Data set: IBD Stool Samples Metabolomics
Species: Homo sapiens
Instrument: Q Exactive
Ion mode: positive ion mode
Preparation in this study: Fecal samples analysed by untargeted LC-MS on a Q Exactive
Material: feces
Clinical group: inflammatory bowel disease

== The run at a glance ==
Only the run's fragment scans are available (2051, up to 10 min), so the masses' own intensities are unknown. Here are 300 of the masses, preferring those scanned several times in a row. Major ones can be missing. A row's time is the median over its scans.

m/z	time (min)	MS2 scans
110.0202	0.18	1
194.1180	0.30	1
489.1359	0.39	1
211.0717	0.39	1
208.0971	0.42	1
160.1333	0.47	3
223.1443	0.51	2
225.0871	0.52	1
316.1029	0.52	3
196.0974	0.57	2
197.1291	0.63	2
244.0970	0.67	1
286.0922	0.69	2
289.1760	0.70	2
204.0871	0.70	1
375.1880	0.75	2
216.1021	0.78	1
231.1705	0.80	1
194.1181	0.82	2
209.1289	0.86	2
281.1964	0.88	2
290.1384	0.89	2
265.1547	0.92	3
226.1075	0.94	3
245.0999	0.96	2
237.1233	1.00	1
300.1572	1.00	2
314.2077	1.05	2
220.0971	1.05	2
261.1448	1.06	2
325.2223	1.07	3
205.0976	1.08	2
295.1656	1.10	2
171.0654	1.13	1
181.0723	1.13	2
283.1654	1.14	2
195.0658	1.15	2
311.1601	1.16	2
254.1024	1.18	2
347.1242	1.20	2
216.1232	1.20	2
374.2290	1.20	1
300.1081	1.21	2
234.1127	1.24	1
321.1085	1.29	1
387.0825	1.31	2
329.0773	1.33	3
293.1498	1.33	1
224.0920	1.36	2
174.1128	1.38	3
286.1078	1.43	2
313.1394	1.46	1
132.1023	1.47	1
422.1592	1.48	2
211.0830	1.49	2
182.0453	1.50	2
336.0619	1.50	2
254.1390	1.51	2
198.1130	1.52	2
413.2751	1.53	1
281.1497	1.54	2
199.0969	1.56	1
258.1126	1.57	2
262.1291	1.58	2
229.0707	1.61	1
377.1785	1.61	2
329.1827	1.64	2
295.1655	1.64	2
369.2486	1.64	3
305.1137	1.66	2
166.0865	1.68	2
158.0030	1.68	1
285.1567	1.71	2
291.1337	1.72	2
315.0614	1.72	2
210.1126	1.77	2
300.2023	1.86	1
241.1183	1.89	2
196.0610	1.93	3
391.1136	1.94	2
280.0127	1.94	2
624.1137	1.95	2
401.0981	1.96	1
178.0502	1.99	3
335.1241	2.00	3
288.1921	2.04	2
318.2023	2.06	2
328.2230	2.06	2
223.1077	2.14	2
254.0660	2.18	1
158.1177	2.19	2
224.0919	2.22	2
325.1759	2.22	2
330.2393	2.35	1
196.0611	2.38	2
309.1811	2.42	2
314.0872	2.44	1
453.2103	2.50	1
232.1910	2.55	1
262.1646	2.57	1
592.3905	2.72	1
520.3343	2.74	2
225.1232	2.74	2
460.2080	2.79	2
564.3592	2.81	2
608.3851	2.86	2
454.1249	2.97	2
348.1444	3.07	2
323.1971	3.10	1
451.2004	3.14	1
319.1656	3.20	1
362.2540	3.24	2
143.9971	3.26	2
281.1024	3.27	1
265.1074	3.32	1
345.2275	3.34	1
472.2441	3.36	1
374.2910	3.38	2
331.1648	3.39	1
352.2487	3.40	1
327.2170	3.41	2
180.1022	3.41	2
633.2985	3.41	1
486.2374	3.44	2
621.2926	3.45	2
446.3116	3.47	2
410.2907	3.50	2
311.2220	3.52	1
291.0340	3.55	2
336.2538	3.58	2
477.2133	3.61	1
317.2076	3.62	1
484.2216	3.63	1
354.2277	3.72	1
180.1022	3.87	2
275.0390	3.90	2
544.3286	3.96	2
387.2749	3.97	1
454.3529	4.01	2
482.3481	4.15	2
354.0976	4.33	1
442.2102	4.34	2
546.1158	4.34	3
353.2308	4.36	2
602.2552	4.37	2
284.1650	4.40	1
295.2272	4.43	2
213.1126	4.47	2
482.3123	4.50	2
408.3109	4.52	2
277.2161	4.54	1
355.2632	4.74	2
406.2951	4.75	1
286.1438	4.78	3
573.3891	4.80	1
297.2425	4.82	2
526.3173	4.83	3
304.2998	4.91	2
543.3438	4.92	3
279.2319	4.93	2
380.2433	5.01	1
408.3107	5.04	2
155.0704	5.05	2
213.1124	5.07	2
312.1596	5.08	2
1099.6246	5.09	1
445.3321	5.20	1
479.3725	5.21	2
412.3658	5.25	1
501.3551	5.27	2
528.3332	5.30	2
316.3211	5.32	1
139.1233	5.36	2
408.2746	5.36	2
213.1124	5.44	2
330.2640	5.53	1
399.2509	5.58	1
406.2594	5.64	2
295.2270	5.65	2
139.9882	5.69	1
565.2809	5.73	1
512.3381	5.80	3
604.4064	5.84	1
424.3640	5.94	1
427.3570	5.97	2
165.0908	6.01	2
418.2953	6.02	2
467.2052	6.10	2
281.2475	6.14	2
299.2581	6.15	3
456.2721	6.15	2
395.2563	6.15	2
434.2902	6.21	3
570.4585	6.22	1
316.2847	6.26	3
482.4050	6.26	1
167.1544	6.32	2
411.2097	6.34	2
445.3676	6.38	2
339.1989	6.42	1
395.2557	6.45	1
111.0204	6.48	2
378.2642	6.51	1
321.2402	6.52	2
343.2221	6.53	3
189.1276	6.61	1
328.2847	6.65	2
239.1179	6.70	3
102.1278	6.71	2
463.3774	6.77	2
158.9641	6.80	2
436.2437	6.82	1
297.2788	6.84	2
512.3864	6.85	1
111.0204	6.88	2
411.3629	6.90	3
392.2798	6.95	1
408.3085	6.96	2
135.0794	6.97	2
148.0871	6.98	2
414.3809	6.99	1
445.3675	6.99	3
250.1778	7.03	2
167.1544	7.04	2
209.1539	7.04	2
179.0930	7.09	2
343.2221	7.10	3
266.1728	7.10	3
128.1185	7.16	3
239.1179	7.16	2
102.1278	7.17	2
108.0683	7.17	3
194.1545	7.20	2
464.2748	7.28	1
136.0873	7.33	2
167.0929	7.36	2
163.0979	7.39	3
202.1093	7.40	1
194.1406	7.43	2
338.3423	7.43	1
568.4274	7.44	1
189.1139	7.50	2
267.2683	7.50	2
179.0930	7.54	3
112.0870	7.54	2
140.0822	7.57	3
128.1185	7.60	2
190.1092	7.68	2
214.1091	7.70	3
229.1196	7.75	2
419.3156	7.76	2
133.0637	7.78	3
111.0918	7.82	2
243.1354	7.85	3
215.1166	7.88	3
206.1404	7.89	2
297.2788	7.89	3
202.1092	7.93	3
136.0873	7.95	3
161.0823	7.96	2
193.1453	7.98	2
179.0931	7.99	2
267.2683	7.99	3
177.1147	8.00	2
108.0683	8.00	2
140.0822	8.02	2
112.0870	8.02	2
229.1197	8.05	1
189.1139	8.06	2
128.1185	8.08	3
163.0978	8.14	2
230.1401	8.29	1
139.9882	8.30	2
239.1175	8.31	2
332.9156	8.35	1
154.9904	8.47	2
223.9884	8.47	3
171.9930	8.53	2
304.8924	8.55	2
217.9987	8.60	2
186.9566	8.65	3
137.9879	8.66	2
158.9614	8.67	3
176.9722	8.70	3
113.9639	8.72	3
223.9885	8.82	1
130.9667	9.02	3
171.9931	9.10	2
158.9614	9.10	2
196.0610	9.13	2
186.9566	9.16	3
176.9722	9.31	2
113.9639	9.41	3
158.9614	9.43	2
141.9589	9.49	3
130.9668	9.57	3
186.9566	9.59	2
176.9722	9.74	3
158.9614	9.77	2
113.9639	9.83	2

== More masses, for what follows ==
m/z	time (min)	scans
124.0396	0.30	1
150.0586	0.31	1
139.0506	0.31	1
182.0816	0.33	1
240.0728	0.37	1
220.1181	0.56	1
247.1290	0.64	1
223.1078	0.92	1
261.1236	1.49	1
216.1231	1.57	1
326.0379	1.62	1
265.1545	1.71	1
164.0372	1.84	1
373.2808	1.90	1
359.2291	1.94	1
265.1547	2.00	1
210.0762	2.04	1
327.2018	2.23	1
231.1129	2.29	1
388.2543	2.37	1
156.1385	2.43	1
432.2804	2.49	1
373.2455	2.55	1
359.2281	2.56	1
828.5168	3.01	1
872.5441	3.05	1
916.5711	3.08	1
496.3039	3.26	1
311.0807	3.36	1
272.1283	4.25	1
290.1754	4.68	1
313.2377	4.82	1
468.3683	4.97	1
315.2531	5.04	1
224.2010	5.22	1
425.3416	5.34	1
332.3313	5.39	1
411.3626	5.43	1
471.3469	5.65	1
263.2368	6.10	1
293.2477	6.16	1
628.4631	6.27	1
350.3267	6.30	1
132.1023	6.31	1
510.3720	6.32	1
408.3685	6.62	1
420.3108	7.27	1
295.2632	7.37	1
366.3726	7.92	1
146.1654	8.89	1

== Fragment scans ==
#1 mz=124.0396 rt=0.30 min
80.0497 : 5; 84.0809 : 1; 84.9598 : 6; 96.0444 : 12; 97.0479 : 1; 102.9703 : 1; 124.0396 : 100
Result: [M+H]+ of C6H5NO2; best candidate, uncertain: nicotinic acid, O=C(O)c1cccnc1. Estimated probability 0.65. Likely class: Pyridines and derivatives.
Ranked candidates for C6H5NO2 [M+H]+:
- nicotinic acid, O=C(O)c1cccnc1 (0.65)
- Isonicotinic acid, O=C(O)c1ccncc1 (0.09)
- 1,4-dihydrofuro[3,4-b]pyrrol-6-one, O=C1OCc2cc[nH]c21 (0.03)
- not listed (0.23)
Peaks:
- 80.0497: C5H6N+ (loss of CO2)
- 96.0444: C5H6NO+ (loss of CO)
- 124.0396: C6H6NO2+ (precursor)

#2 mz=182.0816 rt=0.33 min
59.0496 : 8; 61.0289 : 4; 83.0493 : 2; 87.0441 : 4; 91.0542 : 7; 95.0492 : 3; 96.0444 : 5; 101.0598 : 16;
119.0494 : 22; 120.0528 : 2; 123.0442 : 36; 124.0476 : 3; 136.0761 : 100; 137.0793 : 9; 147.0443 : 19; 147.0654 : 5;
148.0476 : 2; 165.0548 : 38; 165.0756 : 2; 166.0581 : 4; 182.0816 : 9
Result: Tyrosine, C9H11NO3, [M+H]+, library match (level 2). SMILES NC(Cc1ccc(O)cc1)C(=O)O. (Organic acids and derivatives / Carboxylic acids and derivatives).
Peaks:
- 91.0542: C7H7+ (loss of C2H5NO3)
- 95.0492: C6H7O+ (loss of C3H5NO2)
- 119.0494: C8H7O+ (loss of CH5NO2)
- 123.0442: C7H7O2+ (loss of C2H5NO)
- 136.0761: C8H10NO+ (loss of CH2O2)
- 147.0443: C9H7O2+ (loss of H2O + NH3)
- 165.0548: C9H9O3+ (loss of NH3)
- 182.0816: C9H12NO3+ (precursor)

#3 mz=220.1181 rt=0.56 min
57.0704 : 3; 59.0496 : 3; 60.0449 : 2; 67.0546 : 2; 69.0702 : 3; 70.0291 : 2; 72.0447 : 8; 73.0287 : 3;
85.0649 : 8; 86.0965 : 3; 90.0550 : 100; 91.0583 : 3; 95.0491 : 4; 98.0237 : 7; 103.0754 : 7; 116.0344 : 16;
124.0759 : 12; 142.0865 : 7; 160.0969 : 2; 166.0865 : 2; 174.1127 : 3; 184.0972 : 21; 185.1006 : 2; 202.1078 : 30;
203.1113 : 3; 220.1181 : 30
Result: Putatively pantothenic acid (C9H17NO5, [M+H]+): OC(=O)CCNC(=O)C(O)C(C)(C)CO. Belongs to Organic oxygen compounds / Organooxygen compounds.
Peaks:
- 57.0704: C4H9+
- 59.0496: C3H7O+
- 67.0546: C5H7+
- 69.0702: C5H9+
- 70.0291: C3H4NO+
- 72.0447: C3H6NO+
- 73.0287: C3H5O2+
- 85.0649: C5H9O+
- 86.0965: C5H12N+
- 90.0550: C3H8NO2+
- 95.0491: C6H7O+
- 98.0237: C4H4NO2+
- 103.0754: C5H11O2+
- 116.0344: C4H6NO3+
- 124.0759: C7H10NO+
- 142.0865: C7H12NO2+ (loss of C2H6O3)
- 160.0969: C7H14NO3+ (loss of C2H4O2)
- 166.0865: C9H12NO2+ (loss of 3 H2O)
- 174.1127: C8H16NO3+ (loss of CH2O2)
- 184.0972: C9H14NO3+ (loss of 2 H2O)
- 202.1078: C9H16NO4+ (loss of H2O)
- 220.1181: C9H18NO5+ (precursor)

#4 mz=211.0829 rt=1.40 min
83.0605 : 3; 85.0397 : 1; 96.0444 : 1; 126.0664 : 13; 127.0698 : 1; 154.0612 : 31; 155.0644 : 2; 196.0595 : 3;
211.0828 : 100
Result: Likely 1,3,7-trimethyluric acid, Cn1c(=O)c2c(nc(O)n2C)n(C)c1=O (C8H10N4O3, [M+H]+). Estimated probability 0.84. Likely class: Imidazopyrimidines.
Ranked candidates for C8H10N4O3 [M+H]+:
- 1,3,7-trimethyluric acid, Cn1c(=O)c2c(nc(O)n2C)n(C)c1=O (0.84)
- 1,7,9-trimethyl-3H-purine-2,6,8-trione, Cn1c(=O)[nH]c2c(c1=O)n(C)c(=O)n2C (0.04)
- not listed (0.12)
Peaks:
- 83.0605: C4H7N2+
- 126.0664: C5H8N3O+ (loss of C3H3NO2)
- 154.0612: C6H8N3O2+ (loss of C2H3NO)
- 196.0595: C7H8N4O3+•
- 211.0828: C8H11N4O3+ (precursor)

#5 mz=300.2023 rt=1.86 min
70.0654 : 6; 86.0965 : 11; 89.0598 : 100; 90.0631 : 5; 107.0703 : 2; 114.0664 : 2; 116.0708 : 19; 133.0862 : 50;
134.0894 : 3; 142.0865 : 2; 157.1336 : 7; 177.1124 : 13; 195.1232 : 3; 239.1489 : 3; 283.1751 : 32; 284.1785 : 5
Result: [M+NH4]+ of C12H26O7: Hexaethylene glycol, OCCOCCOCCOCCOCCOCCO. Estimated probability 0.97.
Ranked candidates for C12H26O7 [M+NH4]+:
- Hexaethylene glycol, OCCOCCOCCOCCOCCOCCO (0.97)
- not listed (0.03)
Peaks:
- 89.0598: C4H9O2+
- 133.0862: C6H13O3+
- 283.1751: C12H27O7+ (loss of NH3)

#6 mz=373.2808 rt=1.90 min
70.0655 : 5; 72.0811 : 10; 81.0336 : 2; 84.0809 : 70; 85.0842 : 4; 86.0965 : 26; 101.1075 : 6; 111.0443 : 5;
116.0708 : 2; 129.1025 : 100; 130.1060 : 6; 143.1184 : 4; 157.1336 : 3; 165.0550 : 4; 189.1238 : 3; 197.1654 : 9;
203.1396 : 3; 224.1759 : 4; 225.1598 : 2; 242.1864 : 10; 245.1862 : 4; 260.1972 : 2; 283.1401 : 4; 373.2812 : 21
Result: [M+H]+ of C18H36N4O4; a weak lead is Lys-Ile-Leu, CCC(C)C(NC(=O)C(N)CCCCN)C(=O)NC(CC(C)C)C(=O)O or something close to it. Estimated probability 0.52. Likely class: Polypeptides.
Peaks:
- 70.0655: C4H8N+
- 72.0811: C4H10N+
- 84.0809: C5H10N+
- 86.0965: C5H12N+
- 101.1075: C5H13N2+
- 111.0443: C6H7O2+
- 129.1025: C6H13N2O+
- 165.0550: C9H9O3+
- 197.1654: C11H21N2O+
- 224.1759: C12H22N3O+
- 242.1864: C12H24N3O2+
- 245.1862: C12H25N2O3+
- 373.2812: C18H37N4O4+ (precursor)

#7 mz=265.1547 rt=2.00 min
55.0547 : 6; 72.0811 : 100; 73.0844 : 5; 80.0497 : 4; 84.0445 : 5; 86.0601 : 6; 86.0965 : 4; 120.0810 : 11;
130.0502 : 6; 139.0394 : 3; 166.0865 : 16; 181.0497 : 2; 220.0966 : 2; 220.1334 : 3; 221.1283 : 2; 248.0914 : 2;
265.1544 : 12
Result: [M+H]+, C14H20N2O3, CC(C)C(N)C(=O)NC(Cc1ccccc1)C(=O)O, Valylphenylalanine [level 2].
Peaks:
- 55.0547: C4H7+
- 72.0811: C4H10N+ valine immonium
- 86.0965: C5H12N+
- 120.0810: C8H10N+ phenylalanine immonium
- 166.0865: C9H12NO2+ (loss of C5H9NO)
- 265.1544: C14H21N2O3+ (precursor)

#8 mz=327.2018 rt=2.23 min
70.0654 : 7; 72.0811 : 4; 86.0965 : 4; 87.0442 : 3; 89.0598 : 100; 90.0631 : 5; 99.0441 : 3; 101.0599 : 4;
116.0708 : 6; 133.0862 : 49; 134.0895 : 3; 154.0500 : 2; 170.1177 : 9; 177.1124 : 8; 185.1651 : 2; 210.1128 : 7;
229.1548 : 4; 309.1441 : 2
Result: [M+H]+ of C14H30O8; best candidate, uncertain: heptaethylene glycol, OCCOCCOCCOCCOCCOCCOCCO. This scan alone may not settle the call. Estimated probability 0.52.
Ranked candidates for C14H30O8 [M+H]+:
- heptaethylene glycol, OCCOCCOCCOCCOCCOCCOCCO (0.52)
- not listed (0.48)
Peaks:
- 89.0598: C4H9O2+
- 133.0862: C6H13O3+
- 177.1124: C8H17O4+

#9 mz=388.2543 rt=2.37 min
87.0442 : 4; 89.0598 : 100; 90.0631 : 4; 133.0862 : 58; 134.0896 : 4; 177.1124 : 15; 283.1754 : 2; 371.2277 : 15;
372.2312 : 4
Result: Likely Octaethylene glycol, OCCOCCOCCOCCOCCOCCOCCOCCO (C16H34O9, [M+NH4]+). Estimated probability 0.90. Likely class: Organooxygen compounds.
Ranked candidates for C16H34O9 [M+NH4]+:
- Octaethylene glycol, OCCOCCOCCOCCOCCOCCOCCOCCO (0.90)
- not listed (0.10)
Peaks:
- 89.0598: C4H9O2+
- 133.0862: C6H13O3+
- 177.1124: C8H17O4+
- 371.2277: C16H35O9+ (loss of NH3)

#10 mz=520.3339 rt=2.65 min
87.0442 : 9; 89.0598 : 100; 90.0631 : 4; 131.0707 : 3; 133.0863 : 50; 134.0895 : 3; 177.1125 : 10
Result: Level 2: undecaethylene glycol | C22H46O12 | [M+NH4]+ | OCCOCCOCCOCCOCCOCCOCCOCCOCCOCCOCCO Stereochemistry is not determined.
Peaks:
- 87.0442: C4H7O2+
- 89.0598: C4H9O2+
- 131.0707: C6H11O3+
- 133.0863: C6H13O3+
- 177.1125: C8H17O4+

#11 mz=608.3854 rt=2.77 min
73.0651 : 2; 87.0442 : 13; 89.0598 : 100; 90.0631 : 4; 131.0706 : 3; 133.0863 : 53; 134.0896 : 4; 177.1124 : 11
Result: Tentative: HO-PEG13-OH (C26H54O14, [M+NH4]+), OCCOCCOCCOCCOCCOCCOCCOCCOCCOCCOCCOCCOCCO, or a close isomer.
Peaks:
- 73.0651: C4H9O+
- 87.0442: C4H7O2+
- 89.0598: C4H9O2+
- 133.0863: C6H13O3+
- 177.1124: C8H17O4+

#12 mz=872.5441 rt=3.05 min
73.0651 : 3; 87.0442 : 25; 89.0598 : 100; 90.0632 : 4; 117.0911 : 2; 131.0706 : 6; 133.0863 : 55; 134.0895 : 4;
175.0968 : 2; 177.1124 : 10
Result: Likely OCCOCCOCCOCCOCCOCCOCCOCCOCCOCCOCCOCCOCCOCCOCCOCCOCCOCCOCCO (C38H78O20, [M+NH4]+). Estimated probability 0.73. Likely class: Organooxygen compounds.
Ranked candidates for C38H78O20 [M+NH4]+:
- OCCOCCOCCOCCOCCOCCOCCOCCOCCOCCOCCOCCOCCOCCOCCOCCOCCOCCOCCO (0.73)
- not listed (0.27)
Peaks:
- 87.0442: C4H7O2+
- 89.0598: C4H9O2+
- 131.0706: C6H11O3+
- 133.0863: C6H13O3+
- 177.1124: C8H17O4+

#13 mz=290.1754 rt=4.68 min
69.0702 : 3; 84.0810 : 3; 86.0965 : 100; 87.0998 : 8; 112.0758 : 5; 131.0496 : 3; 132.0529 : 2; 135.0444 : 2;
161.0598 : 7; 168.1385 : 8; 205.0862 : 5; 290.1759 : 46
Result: Level 2: Tetrahydropiperine | C17H23NO3 | [M+H]+ | O=C(CCCCc1ccc2c(c1)OCO2)N1CCCCC1.
Peaks:
- 69.0702: C5H9+
- 84.0810: C5H10N+ tetrahydropyridinium (piperidine type)
- 86.0965: C5H12N+
- 112.0758: C6H10NO+
- 131.0496: C9H7O+
- 135.0444: C8H7O2+ methylenedioxybenzyl or methoxybenzoyl
- 161.0598: C10H9O2+
- 168.1385: C10H18NO+
- 205.0862: C12H13O3+ (loss of C5H11N)
- 290.1759: C17H24NO3+ (precursor)

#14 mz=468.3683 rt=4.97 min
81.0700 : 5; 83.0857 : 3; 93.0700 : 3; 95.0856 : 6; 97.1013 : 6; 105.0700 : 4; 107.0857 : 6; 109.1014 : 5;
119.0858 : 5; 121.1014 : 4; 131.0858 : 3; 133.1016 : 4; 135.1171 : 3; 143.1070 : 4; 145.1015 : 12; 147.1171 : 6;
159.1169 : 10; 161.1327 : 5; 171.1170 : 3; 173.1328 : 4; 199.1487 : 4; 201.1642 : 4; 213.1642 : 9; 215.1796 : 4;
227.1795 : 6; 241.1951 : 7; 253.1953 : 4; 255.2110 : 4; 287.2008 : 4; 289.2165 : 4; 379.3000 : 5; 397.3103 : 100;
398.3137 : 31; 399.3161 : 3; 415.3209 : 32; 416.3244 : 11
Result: trihydroxycholestanoic acid, C27H46O5, [M+NH4]+, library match (level 2). SMILES C(CC(C)C(=O)O)CC(C)C1CCC2C3C(O)CC4CC(O)CCC4(C)C3CC(O)C12C. Belongs to Lipids and lipid-like molecules > Steroids and steroid derivatives.
Peaks:
- 81.0700: C6H9+
- 93.0700: C7H9+
- 95.0856: C7H11+
- 97.1013: C7H13+
- 105.0700: C8H9+
- 107.0857: C8H11+
- 109.1014: C8H13+
- 119.0858: C9H11+
- 121.1014: C9H13+
- 131.0858: C10H11+
- 133.1016: C10H13+
- 135.1171: C10H15+
- 145.1015: C11H13+
- 147.1171: C11H15+
- 159.1169: C12H15+
- 161.1327: C12H17+
- 171.1170: C13H15+
- 173.1328: C13H17+
- 199.1487: C15H19+
- 201.1642: C15H21+
- 213.1642: C16H21+
- 215.1796: C16H23+
- 227.1795: C17H23+
- 241.1951: C18H25+
- 253.1953: C19H25+
- 255.2110: C19H27+
- 379.3000: C27H39O+
- 397.3103: C27H41O2+
- 415.3209: C27H43O3+ (loss of 2 H2O + NH3)

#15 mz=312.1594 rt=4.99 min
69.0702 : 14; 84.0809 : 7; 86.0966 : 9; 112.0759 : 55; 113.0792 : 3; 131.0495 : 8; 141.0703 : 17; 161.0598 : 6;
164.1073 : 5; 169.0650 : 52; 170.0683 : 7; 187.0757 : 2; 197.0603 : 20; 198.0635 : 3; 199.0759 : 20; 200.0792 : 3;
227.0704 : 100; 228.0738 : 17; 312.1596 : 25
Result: Likely Piperettine, O=C(C=CC=CC=Cc1ccc2c(c1)OCO2)N1CCCCC1 (C19H21NO3, [M+H]+). Estimated probability 0.72. Likely class: Benzodioxoles.
Ranked candidates for C19H21NO3 [M+H]+:
- Piperettine, O=C(C=CC=CC=Cc1ccc2c(c1)OCO2)N1CCCCC1 (0.72)
- not listed (0.28)
Peaks:
- 69.0702: C5H9+
- 84.0809: C5H10N+ tetrahydropyridinium (piperidine type)
- 86.0966: C5H12N+
- 112.0759: C6H10NO+
- 131.0495: C9H7O+
- 141.0703: C11H9+
- 161.0598: C10H9O2+
- 164.1073: C10H14NO+
- 169.0650: C12H9O+
- 197.0603: C13H9O2+
- 199.0759: C13H11O2+
- 227.0704: C14H11O3+ (loss of C5H11N)
- 312.1596: C19H22NO3+ (precursor)

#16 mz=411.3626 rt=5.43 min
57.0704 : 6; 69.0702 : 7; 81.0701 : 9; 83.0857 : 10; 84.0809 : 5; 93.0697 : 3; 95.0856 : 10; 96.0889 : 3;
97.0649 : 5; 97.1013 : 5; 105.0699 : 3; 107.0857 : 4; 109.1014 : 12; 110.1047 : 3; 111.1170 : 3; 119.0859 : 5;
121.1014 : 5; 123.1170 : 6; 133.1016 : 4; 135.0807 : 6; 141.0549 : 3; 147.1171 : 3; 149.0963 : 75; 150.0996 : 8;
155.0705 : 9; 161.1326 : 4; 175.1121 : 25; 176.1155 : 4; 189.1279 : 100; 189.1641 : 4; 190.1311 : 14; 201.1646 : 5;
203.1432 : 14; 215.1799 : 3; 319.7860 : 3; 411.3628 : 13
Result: [M+H]+ of C29H46O; a weak lead is CC(C)=CCCC(C)CCCC(C)=CCCC1(C)CCc2cc(C)c(C)c(C)c2O1 or something close to it. Estimated probability 0.51. Likely class: Prenol lipids.
Ranked candidates:
- CC(C)=CCCC(C)CCCC(C)=CCCC1(C)CCc2cc(C)c(C)c(C)c2O1 as [M+H]+ (0.09)
- CC(C)=CCCC(C)CCCC(C)CCCC1(C)CCc2c(C)c(O)c(C)c(C)c2O1 as [M+H-H2O]+ (0.06)
- CC(C)=CCCC(C)CCCC(C)=CCCC1(C)CCc2c(C)cc(C)c(C)c2O1 as [M+H]+ (in silico) (0.03)
- not listed (0.82)
Peaks:
- 57.0704: C4H9+
- 69.0702: C5H9+
- 81.0701: C6H9+
- 83.0857: C6H11+
- 95.0856: C7H11+
- 97.0649: C6H9O+
- 97.1013: C7H13+
- 107.0857: C8H11+
- 109.1014: C8H13+
- 119.0859: C9H11+
- 121.1014: C9H13+
- 123.1170: C9H15+
- 133.1016: C10H13+
- 135.0807: C9H11O+
- 149.0963: C10H13O+
- 175.1121: C12H15O+
- 189.1279: C13H17O+
- 189.1641: C14H21+
- 201.1646: C15H21+
- 203.1432: C14H19O+
- 411.3628: C29H47O+ (precursor)

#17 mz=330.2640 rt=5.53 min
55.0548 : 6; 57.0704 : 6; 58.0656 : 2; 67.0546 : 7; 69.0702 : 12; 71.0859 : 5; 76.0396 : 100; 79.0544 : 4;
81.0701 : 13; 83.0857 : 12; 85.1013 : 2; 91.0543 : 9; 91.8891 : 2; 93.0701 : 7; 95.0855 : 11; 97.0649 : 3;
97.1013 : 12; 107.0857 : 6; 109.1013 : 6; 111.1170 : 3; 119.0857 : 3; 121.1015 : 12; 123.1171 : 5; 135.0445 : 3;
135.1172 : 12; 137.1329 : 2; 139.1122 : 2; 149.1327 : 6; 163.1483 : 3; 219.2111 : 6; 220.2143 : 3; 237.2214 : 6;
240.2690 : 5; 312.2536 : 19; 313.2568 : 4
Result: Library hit: 3-hydroxyhexadecanoyl glycine; C18H35NO4; [M+H]+; O=C(CC(O)CCCCCCCCCCCCC)NCC(=O)O. Chain isomers are possible. (Carboxylic acids and derivatives).
Peaks:
- 55.0548: C4H7+
- 57.0704: C4H9+
- 67.0546: C5H7+
- 69.0702: C5H9+
- 71.0859: C5H11+
- 76.0396: C2H6NO2+
- 79.0544: C6H7+
- 81.0701: C6H9+
- 83.0857: C6H11+
- 85.1013: C6H13+
- 93.0701: C7H9+
- 95.0855: C7H11+
- 97.0649: C6H9O+
- 97.1013: C7H13+
- 107.0857: C8H11+
- 109.1013: C8H13+
- 111.1170: C8H15+
- 121.1015: C9H13+
- 123.1171: C9H15+
- 135.1172: C10H15+
- 137.1329: C10H17+
- 149.1327: C11H17+
- 163.1483: C12H19+
- 219.2111: C16H27+
- 237.2214: C16H29O+ (loss of C2H7NO3)
- 312.2536: C18H34NO3+ (loss of H2O)

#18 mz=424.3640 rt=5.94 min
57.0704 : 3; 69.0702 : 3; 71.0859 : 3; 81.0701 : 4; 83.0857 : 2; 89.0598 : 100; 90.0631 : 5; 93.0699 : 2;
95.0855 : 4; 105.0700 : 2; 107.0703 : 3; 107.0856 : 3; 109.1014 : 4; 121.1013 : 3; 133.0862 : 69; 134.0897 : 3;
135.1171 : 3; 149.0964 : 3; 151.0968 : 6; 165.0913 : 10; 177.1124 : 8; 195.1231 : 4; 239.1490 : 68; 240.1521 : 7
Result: [M+NH4]+ of C22H46O6; probably Laureth-5, CCCCCCCCCCCCOCCOCCOCCOCCOCCO or a near isomer. Estimated probability 0.76.
Peaks:
- 81.0701: C6H9+
- 95.0855: C7H11+
- 109.1014: C8H13+
- 151.0968: C6H15O4+
- 165.0913: C10H13O2+
- 195.1231: C8H19O5+
- 239.1490: C10H23O6+

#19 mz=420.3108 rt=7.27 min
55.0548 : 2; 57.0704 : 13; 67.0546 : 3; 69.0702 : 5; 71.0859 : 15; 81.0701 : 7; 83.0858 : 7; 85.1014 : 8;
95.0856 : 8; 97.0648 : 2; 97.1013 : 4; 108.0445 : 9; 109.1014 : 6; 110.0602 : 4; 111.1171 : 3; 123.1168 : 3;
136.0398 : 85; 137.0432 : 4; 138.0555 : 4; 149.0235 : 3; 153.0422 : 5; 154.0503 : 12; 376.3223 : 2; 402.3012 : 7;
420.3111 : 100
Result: [M+H]+ of C25H41NO4; probably 2-hydroxy-5-(octadecanoylamino)benzoic acid, CCCCCCCCCCCCCCCCCC(=O)Nc1ccc(O)c(C(=O)O)c1 or a near isomer. Estimated probability 0.73. Likely class: Benzene and substituted derivatives.
Peaks:
- 57.0704: C4H9+
- 69.0702: C5H9+
- 71.0859: C5H11+
- 81.0701: C6H9+
- 83.0858: C6H11+
- 85.1014: C6H13+
- 95.0856: C7H11+
- 97.1013: C7H13+
- 108.0445: C6H6NO+
- 109.1014: C8H13+
- 110.0602: C6H8NO+
- 136.0398: C7H6NO2+
- 138.0555: C7H8NO2+
- 154.0503: C7H8NO3+
- 402.3012: C25H40NO3+ (loss of H2O)
- 420.3111: C25H42NO4+ (precursor)

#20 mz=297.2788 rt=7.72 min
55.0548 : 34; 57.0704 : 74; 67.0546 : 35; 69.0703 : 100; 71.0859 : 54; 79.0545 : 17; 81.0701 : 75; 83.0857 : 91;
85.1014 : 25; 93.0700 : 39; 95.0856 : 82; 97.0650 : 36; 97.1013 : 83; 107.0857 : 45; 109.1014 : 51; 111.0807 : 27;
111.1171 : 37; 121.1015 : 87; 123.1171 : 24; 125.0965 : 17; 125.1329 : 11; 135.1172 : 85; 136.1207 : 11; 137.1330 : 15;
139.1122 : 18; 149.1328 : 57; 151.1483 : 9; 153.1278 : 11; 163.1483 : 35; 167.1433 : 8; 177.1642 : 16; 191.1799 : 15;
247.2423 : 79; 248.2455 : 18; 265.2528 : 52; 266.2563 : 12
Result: A weak lead: FA 18:1 methyl ester, C19H36O2, [M+H]+. Estimated probability 0.65.
Peaks:
- 55.0548: C4H7+
- 57.0704: C4H9+
- 67.0546: C5H7+
- 69.0703: C5H9+
- 71.0859: C5H11+
- 79.0545: C6H7+
- 81.0701: C6H9+
- 83.0857: C6H11+
- 85.1014: C6H13+
- 93.0700: C7H9+
- 95.0856: C7H11+
- 97.0650: C6H9O+
- 97.1013: C7H13+
- 107.0857: C8H11+
- 109.1014: C8H13+
- 111.0807: C7H11O+
- 111.1171: C8H15+
- 121.1015: C9H13+
- 123.1171: C9H15+
- 125.0965: C8H13O+
- 125.1329: C9H17+
- 135.1172: C10H15+
- 137.1330: C10H17+
- 139.1122: C9H15O+
- 149.1328: C11H17+
- 151.1483: C11H19+
- 153.1278: C10H17O+
- 163.1483: C12H19+
- 167.1433: C11H19O+
- 247.2423: C18H31+
- 265.2528: C18H33O+ (loss of CH4O)

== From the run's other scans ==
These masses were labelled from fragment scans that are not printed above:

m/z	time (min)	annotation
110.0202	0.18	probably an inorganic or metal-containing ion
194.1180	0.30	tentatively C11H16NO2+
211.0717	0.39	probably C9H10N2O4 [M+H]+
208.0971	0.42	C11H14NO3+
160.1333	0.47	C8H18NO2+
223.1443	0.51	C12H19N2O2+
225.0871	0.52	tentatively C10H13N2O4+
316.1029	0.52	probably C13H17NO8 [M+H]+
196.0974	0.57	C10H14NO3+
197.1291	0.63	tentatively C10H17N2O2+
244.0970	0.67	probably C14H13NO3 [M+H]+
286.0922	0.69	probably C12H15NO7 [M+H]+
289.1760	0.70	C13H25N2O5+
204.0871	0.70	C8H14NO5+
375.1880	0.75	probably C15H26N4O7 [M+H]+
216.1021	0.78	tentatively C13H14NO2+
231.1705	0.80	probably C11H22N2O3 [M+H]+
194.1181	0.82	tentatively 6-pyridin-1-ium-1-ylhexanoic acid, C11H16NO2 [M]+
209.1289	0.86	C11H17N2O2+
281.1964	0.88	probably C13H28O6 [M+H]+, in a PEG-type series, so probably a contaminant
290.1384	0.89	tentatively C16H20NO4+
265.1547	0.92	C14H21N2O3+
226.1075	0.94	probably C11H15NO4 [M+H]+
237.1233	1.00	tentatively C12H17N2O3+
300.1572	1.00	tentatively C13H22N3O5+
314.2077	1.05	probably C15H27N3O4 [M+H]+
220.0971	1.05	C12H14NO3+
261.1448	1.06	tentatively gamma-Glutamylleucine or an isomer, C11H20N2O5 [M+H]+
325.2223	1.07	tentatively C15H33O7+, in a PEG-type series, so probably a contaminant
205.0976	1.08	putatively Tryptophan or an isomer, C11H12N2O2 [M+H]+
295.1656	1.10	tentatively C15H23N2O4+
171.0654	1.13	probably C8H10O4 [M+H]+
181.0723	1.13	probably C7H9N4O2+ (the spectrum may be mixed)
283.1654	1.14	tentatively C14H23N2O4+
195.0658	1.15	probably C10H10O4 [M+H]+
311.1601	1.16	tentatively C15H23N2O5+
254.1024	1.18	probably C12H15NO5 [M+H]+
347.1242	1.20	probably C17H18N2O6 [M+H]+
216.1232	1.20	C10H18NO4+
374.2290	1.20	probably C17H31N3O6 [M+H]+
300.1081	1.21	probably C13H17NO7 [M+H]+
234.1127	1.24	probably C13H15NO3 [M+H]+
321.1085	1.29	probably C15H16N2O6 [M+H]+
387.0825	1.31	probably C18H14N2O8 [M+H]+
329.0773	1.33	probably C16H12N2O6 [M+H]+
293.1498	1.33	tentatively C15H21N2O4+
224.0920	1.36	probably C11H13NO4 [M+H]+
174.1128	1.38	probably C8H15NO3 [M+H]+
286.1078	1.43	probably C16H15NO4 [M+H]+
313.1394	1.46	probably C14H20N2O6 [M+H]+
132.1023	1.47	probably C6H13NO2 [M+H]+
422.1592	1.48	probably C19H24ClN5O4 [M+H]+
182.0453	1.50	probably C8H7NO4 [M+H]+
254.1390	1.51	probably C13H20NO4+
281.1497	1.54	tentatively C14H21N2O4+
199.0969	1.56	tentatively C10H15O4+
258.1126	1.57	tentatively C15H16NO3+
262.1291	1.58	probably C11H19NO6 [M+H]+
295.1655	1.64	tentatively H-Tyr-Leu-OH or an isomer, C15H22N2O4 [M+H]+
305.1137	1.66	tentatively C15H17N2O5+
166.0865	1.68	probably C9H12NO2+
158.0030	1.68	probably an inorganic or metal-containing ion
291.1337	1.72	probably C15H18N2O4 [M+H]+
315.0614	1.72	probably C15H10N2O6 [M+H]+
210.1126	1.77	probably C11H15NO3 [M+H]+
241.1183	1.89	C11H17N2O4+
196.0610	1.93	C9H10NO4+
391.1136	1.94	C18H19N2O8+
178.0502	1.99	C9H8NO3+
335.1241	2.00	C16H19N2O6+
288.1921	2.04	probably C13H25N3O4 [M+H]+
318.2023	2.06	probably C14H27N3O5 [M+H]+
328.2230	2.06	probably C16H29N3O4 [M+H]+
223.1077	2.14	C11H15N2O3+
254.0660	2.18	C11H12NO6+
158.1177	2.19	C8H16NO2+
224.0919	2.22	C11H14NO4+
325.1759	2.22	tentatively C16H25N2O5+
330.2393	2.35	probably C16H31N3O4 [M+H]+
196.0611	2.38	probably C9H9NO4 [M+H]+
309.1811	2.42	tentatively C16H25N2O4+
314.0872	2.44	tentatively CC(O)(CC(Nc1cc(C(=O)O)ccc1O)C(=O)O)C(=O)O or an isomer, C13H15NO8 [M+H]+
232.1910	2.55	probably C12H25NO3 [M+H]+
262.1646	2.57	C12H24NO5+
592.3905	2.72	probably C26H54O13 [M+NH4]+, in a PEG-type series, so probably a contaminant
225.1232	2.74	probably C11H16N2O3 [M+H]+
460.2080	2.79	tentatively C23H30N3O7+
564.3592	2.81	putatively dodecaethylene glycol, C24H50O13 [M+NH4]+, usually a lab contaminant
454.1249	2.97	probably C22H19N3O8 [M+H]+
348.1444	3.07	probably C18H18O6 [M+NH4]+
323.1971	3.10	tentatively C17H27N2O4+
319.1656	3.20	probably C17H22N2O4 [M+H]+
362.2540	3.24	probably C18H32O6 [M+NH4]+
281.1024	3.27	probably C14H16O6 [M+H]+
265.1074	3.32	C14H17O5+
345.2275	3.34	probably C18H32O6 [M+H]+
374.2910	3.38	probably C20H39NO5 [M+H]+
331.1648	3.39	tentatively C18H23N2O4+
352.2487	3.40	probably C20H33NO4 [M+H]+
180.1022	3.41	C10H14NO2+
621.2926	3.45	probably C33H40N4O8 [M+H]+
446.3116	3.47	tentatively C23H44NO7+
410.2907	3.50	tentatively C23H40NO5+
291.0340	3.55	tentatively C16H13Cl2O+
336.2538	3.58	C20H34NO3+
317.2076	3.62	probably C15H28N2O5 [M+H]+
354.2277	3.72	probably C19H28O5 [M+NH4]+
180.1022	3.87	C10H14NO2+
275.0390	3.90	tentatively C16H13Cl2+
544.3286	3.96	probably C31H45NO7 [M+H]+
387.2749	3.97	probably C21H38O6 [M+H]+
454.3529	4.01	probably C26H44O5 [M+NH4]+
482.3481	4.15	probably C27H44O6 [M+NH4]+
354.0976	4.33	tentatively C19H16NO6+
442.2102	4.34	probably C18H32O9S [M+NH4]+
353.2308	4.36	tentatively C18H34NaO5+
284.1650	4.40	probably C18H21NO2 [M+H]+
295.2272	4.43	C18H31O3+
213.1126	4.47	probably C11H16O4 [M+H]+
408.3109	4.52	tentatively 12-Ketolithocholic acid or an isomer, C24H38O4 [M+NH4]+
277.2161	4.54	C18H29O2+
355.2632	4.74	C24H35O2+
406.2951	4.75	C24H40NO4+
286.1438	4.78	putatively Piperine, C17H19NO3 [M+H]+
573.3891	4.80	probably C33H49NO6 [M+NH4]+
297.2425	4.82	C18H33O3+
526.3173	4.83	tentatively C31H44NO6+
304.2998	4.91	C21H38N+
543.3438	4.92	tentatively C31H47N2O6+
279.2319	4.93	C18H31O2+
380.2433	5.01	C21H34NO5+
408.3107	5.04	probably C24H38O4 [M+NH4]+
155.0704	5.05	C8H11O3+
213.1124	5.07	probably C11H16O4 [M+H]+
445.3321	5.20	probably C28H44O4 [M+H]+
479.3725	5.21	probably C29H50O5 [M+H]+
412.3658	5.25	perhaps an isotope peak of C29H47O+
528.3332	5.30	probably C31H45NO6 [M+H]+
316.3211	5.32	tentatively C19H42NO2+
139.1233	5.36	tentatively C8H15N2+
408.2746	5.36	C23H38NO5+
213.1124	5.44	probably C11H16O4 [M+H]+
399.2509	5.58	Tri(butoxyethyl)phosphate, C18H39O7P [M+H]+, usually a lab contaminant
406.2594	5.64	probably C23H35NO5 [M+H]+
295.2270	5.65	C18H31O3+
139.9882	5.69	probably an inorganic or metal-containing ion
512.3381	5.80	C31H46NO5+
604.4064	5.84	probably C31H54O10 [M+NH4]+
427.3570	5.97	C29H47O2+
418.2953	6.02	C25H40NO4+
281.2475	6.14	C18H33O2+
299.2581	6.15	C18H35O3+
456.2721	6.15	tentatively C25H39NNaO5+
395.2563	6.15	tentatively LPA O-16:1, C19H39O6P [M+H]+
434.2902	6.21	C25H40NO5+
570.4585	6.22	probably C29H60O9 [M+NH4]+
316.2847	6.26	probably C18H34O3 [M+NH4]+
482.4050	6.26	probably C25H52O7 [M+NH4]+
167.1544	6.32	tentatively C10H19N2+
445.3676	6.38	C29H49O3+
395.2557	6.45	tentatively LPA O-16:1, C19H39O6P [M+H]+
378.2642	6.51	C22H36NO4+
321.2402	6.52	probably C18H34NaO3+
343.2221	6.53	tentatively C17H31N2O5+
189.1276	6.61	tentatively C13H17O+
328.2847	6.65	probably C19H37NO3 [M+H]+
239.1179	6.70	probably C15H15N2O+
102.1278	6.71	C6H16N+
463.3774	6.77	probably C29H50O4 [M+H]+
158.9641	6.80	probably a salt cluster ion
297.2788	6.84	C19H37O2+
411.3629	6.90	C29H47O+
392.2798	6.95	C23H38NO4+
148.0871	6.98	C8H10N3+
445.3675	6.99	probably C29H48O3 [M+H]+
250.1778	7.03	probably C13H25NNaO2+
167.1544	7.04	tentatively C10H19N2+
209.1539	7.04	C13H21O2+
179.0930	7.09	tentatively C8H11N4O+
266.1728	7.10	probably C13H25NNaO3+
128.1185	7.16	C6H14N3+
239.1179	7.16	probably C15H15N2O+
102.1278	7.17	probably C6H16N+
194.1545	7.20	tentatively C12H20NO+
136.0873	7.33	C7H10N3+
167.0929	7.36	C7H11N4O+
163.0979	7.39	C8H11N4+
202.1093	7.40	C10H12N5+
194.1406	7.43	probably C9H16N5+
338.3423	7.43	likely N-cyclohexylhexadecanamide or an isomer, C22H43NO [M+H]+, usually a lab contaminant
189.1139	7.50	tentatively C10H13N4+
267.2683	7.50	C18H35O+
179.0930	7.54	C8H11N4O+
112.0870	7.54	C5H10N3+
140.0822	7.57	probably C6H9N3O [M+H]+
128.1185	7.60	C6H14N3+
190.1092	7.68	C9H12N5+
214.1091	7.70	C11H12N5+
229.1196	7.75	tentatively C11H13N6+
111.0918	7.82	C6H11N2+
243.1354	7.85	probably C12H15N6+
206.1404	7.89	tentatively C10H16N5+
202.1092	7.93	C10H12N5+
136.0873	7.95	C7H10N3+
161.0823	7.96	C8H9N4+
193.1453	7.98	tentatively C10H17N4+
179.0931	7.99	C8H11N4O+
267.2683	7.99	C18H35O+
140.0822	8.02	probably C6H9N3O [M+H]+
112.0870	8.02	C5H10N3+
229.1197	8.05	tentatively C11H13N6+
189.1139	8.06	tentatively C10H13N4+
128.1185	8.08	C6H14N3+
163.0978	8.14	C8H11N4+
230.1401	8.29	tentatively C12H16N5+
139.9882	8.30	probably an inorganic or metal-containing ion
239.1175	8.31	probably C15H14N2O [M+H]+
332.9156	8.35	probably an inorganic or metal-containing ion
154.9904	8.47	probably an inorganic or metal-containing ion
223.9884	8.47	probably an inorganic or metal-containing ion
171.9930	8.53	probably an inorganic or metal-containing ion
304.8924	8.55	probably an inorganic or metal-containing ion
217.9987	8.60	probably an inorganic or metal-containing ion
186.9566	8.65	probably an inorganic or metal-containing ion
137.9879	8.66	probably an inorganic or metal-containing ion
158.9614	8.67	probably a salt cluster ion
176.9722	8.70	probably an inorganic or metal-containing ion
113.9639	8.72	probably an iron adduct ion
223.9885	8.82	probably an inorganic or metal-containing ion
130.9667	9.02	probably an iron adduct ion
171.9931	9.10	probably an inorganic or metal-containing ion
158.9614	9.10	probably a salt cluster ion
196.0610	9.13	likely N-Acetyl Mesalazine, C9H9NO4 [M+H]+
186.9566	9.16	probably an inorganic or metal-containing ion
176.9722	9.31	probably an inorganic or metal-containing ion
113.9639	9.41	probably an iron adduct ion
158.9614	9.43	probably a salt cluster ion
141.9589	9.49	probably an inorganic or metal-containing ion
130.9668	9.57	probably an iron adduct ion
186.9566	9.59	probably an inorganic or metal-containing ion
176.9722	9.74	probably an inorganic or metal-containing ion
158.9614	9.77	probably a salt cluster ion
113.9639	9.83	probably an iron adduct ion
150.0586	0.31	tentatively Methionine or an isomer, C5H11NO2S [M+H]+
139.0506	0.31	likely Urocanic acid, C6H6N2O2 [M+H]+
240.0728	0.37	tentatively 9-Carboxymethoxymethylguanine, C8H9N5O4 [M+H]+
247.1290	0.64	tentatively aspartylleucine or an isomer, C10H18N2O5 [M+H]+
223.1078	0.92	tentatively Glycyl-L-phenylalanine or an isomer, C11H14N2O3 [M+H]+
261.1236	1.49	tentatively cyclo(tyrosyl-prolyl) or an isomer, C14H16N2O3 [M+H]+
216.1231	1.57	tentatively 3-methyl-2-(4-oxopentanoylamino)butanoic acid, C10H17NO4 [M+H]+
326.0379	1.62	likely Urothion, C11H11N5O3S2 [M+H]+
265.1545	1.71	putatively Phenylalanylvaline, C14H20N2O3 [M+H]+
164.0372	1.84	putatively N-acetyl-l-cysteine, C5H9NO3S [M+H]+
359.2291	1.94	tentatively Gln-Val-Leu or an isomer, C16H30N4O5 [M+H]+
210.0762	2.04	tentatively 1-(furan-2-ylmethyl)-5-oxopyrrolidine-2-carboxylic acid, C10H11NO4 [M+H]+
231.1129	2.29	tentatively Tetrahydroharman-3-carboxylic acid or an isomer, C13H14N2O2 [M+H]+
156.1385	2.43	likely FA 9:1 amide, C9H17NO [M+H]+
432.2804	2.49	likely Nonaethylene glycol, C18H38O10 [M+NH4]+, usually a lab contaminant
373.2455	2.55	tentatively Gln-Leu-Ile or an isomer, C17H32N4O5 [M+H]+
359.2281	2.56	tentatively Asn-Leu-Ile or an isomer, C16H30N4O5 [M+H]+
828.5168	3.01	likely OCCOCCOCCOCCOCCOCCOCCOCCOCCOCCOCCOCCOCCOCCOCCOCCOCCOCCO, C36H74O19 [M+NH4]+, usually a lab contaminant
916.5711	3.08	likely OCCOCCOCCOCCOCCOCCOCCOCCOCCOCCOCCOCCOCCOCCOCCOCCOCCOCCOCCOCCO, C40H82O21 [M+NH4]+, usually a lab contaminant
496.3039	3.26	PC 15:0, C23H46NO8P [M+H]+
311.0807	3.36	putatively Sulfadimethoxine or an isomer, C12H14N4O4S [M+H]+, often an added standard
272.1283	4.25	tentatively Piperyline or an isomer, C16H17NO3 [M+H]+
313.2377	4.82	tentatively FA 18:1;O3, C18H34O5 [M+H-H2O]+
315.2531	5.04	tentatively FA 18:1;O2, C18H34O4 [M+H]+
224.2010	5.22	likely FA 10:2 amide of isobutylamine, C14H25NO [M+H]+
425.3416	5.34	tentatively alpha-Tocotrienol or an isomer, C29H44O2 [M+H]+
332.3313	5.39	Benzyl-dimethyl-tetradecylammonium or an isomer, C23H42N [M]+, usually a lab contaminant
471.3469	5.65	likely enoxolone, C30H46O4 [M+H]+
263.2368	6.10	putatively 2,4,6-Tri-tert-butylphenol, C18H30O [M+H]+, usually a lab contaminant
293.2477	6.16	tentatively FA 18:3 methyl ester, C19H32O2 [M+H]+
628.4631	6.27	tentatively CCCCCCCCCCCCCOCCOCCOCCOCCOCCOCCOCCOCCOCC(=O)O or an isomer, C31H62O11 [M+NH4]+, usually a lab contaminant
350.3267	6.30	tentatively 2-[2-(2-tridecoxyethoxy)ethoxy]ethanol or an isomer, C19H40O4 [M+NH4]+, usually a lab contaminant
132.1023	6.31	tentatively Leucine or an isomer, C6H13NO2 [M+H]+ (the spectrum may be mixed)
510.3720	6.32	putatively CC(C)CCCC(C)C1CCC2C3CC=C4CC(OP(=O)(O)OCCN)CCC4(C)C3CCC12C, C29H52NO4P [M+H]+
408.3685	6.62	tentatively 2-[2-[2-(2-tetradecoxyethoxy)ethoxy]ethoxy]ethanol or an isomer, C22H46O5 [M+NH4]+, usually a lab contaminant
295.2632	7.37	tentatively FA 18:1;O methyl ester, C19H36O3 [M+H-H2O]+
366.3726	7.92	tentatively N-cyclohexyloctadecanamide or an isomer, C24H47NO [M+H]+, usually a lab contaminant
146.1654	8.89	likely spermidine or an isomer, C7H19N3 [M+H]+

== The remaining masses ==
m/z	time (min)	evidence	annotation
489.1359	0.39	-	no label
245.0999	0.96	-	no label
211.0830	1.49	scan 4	likely 1,3,7-trimethyluric acid, C8H10N4O3 [M+H]+
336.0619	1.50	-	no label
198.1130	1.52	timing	probably [M+H-H2O]+ of the molecule that gives 216.1231 (C10H17NO4)
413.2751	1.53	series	probably a PEG-type polymer or detergent, one of a series 44.026 Da apart in neutral mass
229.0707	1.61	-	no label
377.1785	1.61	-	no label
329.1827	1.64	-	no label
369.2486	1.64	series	probably a PEG-type polymer or detergent, one of a series 44.026 Da apart in neutral mass
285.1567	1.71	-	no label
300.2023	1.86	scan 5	Hexaethylene glycol, C12H26O7 [M+NH4]+, usually a lab contaminant
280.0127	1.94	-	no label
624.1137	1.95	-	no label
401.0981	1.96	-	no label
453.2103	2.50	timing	probably [M+K]+ of the molecule that gives 432.2804 (likely Nonaethylene glycol), usually a lab contaminant
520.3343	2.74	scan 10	putatively undecaethylene glycol, C22H46O12 [M+NH4]+, usually a lab contaminant
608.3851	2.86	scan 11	tentatively HO-PEG13-OH or an isomer, C26H54O14 [M+NH4]+, usually a lab contaminant
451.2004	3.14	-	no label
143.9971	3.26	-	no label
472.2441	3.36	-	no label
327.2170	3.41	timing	probably [M+H-H2O]+ of the molecule that gives 345.2275 (C18H32O6)
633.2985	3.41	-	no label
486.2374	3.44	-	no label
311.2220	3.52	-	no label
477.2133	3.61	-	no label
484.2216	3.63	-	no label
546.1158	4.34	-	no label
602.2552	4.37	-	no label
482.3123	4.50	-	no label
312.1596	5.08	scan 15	likely Piperettine, C19H21NO3 [M+H]+
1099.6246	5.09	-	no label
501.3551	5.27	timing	probably [M+Na]+ of the molecule that gives 479.3725 (C29H50O5)
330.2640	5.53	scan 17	putatively 3-hydroxyhexadecanoyl glycine or an isomer, C18H35NO4 [M+H]+
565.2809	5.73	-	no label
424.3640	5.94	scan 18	likely Laureth-5 or an isomer, C22H46O6 [M+NH4]+, usually a lab contaminant
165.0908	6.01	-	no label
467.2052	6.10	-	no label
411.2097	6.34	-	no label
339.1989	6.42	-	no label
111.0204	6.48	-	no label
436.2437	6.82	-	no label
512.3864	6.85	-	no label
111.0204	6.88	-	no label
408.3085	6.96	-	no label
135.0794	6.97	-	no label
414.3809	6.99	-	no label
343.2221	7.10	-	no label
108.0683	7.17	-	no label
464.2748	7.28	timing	probably [M+2Na-H]+ of the molecule that gives 420.3108 (likely 2-hydroxy-5-(octadecanoylamino)benzoic acid or an isomer)
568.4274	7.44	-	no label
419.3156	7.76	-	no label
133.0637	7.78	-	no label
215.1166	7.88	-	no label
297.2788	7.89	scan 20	tentatively FA 18:1 methyl ester, C19H36O2 [M+H]+
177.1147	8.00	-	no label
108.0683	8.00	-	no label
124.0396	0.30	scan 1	tentatively nicotinic acid, C6H5NO2 [M+H]+
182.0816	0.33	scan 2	putatively Tyrosine, C9H11NO3 [M+H]+
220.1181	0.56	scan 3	putatively pantothenic acid, C9H17NO5 [M+H]+
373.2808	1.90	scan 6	tentatively Lys-Ile-Leu or an isomer, C18H36N4O4 [M+H]+
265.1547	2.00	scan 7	putatively Valylphenylalanine, C14H20N2O3 [M+H]+
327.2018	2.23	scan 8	tentatively heptaethylene glycol, C14H30O8 [M+H]+, usually a lab contaminant
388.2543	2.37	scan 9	likely Octaethylene glycol, C16H34O9 [M+NH4]+, usually a lab contaminant
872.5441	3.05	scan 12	likely OCCOCCOCCOCCOCCOCCOCCOCCOCCOCCOCCOCCOCCOCCOCCOCCOCCOCCOCCO, C38H78O20 [M+NH4]+, usually a lab contaminant
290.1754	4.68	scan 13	putatively Tetrahydropiperine, C17H23NO3 [M+H]+
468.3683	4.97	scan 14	putatively trihydroxycholestanoic acid, C27H46O5 [M+NH4]+
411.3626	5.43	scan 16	tentatively CC(C)=CCCC(C)CCCC(C)=CCCC1(C)CCc2cc(C)c(C)c(C)c2O1 or an isomer, C29H46O [M+H]+
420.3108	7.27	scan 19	likely 2-hydroxy-5-(octadecanoylamino)benzoic acid or an isomer, C25H41NO4 [M+H]+

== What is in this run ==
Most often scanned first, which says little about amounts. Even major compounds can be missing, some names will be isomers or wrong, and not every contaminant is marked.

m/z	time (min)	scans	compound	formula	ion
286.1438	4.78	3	putatively Piperine	C17H19NO3	[M+H]+
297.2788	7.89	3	tentatively FA 18:1 methyl ester	C19H36O2	[M+H]+
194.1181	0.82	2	tentatively 6-pyridin-1-ium-1-ylhexanoic acid	C11H16NO2	[M]+
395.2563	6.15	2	tentatively LPA O-16:1	C19H39O6P	[M+H]+
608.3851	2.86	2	tentatively HO-PEG13-OH or an isomer, usually a lab contaminant	C26H54O14	[M+NH4]+
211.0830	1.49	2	likely 1,3,7-trimethyluric acid	C8H10N4O3	[M+H]+
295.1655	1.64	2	tentatively H-Tyr-Leu-OH or an isomer	C15H22N2O4	[M+H]+
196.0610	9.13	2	likely N-Acetyl Mesalazine	C9H9NO4	[M+H]+
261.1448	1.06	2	tentatively gamma-Glutamylleucine or an isomer	C11H20N2O5	[M+H]+
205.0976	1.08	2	putatively Tryptophan or an isomer	C11H12N2O2	[M+H]+
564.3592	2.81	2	putatively dodecaethylene glycol, usually a lab contaminant	C24H50O13	[M+NH4]+
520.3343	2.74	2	putatively undecaethylene glycol, usually a lab contaminant	C22H46O12	[M+NH4]+
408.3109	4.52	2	tentatively 12-Ketolithocholic acid or an isomer	C24H38O4	[M+NH4]+
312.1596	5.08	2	likely Piperettine	C19H21NO3	[M+H]+
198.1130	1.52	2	tentatively 3-methyl-2-(4-oxopentanoylamino)butanoic acid	C10H17NO4	probably [M+H-H2O]+
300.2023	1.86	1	Hexaethylene glycol, usually a lab contaminant	C12H26O7	[M+NH4]+
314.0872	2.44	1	tentatively CC(O)(CC(Nc1cc(C(=O)O)ccc1O)C(=O)O)C(=O)O or an isomer	C13H15NO8	[M+H]+
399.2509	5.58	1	Tri(butoxyethyl)phosphate, usually a lab contaminant	C18H39O7P	[M+H]+
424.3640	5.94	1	likely Laureth-5 or an isomer, usually a lab contaminant	C22H46O6	[M+NH4]+
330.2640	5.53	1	putatively 3-hydroxyhexadecanoyl glycine or an isomer	C18H35NO4	[M+H]+
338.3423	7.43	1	likely N-cyclohexylhexadecanamide or an isomer, usually a lab contaminant	C22H43NO	[M+H]+
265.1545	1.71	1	putatively Phenylalanylvaline	C14H20N2O3	[M+H]+
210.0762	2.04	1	tentatively 1-(furan-2-ylmethyl)-5-oxopyrrolidine-2-carboxylic acid	C10H11NO4	[M+H]+
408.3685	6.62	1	tentatively 2-[2-[2-(2-tetradecoxyethoxy)ethoxy]ethoxy]ethanol or an isomer, usually a lab contaminant	C22H46O5	[M+NH4]+
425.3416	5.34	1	tentatively alpha-Tocotrienol or an isomer	C29H44O2	[M+H]+
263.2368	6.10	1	putatively 2,4,6-Tri-tert-butylphenol, usually a lab contaminant	C18H30O	[M+H]+
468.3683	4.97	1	putatively trihydroxycholestanoic acid	C27H46O5	[M+NH4]+
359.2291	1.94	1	tentatively Gln-Val-Leu or an isomer	C16H30N4O5	[M+H]+
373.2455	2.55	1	tentatively Gln-Leu-Ile or an isomer	C17H32N4O5	[M+H]+
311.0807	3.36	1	putatively Sulfadimethoxine or an isomer, often an added standard	C12H14N4O4S	[M+H]+
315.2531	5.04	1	tentatively FA 18:1;O2	C18H34O4	[M+H]+
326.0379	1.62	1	likely Urothion	C11H11N5O3S2	[M+H]+
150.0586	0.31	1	tentatively Methionine or an isomer	C5H11NO2S	[M+H]+
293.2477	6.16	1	tentatively FA 18:3 methyl ester	C19H32O2	[M+H]+
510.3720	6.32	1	putatively CC(C)CCCC(C)C1CCC2C3CC=C4CC(OP(=O)(O)OCCN)CCC4(C)C3CCC12C	C29H52NO4P	[M+H]+
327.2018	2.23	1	tentatively heptaethylene glycol, usually a lab contaminant	C14H30O8	[M+H]+
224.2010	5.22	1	likely FA 10:2 amide of isobutylamine	C14H25NO	[M+H]+
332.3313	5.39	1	Benzyl-dimethyl-tetradecylammonium or an isomer, usually a lab contaminant	C23H42N	[M]+
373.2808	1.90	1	tentatively Lys-Ile-Leu or an isomer	C18H36N4O4	[M+H]+
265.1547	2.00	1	putatively Valylphenylalanine	C14H20N2O3	[M+H]+
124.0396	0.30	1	tentatively nicotinic acid	C6H5NO2	[M+H]+
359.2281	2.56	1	tentatively Asn-Leu-Ile or an isomer	C16H30N4O5	[M+H]+
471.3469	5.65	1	likely enoxolone	C30H46O4	[M+H]+
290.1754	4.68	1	putatively Tetrahydropiperine	C17H23NO3	[M+H]+
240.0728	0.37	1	tentatively 9-Carboxymethoxymethylguanine	C8H9N5O4	[M+H]+
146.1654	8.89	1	likely spermidine or an isomer	C7H19N3	[M+H]+
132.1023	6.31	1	tentatively Leucine or an isomer (the spectrum may be mixed)	C6H13NO2	[M+H]+
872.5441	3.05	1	likely OCCOCCOCCOCCOCCOCCOCCOCCOCCOCCOCCOCCOCCOCCOCCOCCOCCOCCOCCO, usually a lab contaminant	C38H78O20	[M+NH4]+
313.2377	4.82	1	tentatively FA 18:1;O3	C18H34O5	[M+H-H2O]+
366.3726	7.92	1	tentatively N-cyclohexyloctadecanamide or an isomer, usually a lab contaminant	C24H47NO	[M+H]+
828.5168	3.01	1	likely OCCOCCOCCOCCOCCOCCOCCOCCOCCOCCOCCOCCOCCOCCOCCOCCOCCOCCO, usually a lab contaminant	C36H74O19	[M+NH4]+
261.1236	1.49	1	tentatively cyclo(tyrosyl-prolyl) or an isomer	C14H16N2O3	[M+H]+
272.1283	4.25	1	tentatively Piperyline or an isomer	C16H17NO3	[M+H]+
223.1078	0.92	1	tentatively Glycyl-L-phenylalanine or an isomer	C11H14N2O3	[M+H]+
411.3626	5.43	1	tentatively CC(C)=CCCC(C)CCCC(C)=CCCC1(C)CCc2cc(C)c(C)c(C)c2O1 or an isomer	C29H46O	[M+H]+
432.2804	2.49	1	likely Nonaethylene glycol, usually a lab contaminant	C18H38O10	[M+NH4]+
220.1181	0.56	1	putatively pantothenic acid	C9H17NO5	[M+H]+
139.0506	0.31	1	likely Urocanic acid	C6H6N2O2	[M+H]+
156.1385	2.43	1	likely FA 9:1 amide	C9H17NO	[M+H]+
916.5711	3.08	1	likely OCCOCCOCCOCCOCCOCCOCCOCCOCCOCCOCCOCCOCCOCCOCCOCCOCCOCCOCCOCCO, usually a lab contaminant	C40H82O21	[M+NH4]+
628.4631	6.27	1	tentatively CCCCCCCCCCCCCOCCOCCOCCOCCOCCOCCOCCOCCOCC(=O)O or an isomer, usually a lab contaminant	C31H62O11	[M+NH4]+
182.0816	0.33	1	putatively Tyrosine	C9H11NO3	[M+H]+
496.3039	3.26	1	PC 15:0	C23H46NO8P	[M+H]+
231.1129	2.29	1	tentatively Tetrahydroharman-3-carboxylic acid or an isomer	C13H14N2O2	[M+H]+
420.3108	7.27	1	likely 2-hydroxy-5-(octadecanoylamino)benzoic acid or an isomer	C25H41NO4	[M+H]+
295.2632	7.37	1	tentatively FA 18:1;O methyl ester	C19H36O3	[M+H-H2O]+
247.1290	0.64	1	tentatively aspartylleucine or an isomer	C10H18N2O5	[M+H]+
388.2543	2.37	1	likely Octaethylene glycol, usually a lab contaminant	C16H34O9	[M+NH4]+
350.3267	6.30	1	tentatively 2-[2-(2-tridecoxyethoxy)ethoxy]ethanol or an isomer, usually a lab contaminant	C19H40O4	[M+NH4]+
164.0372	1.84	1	putatively N-acetyl-l-cysteine	C5H9NO3S	[M+H]+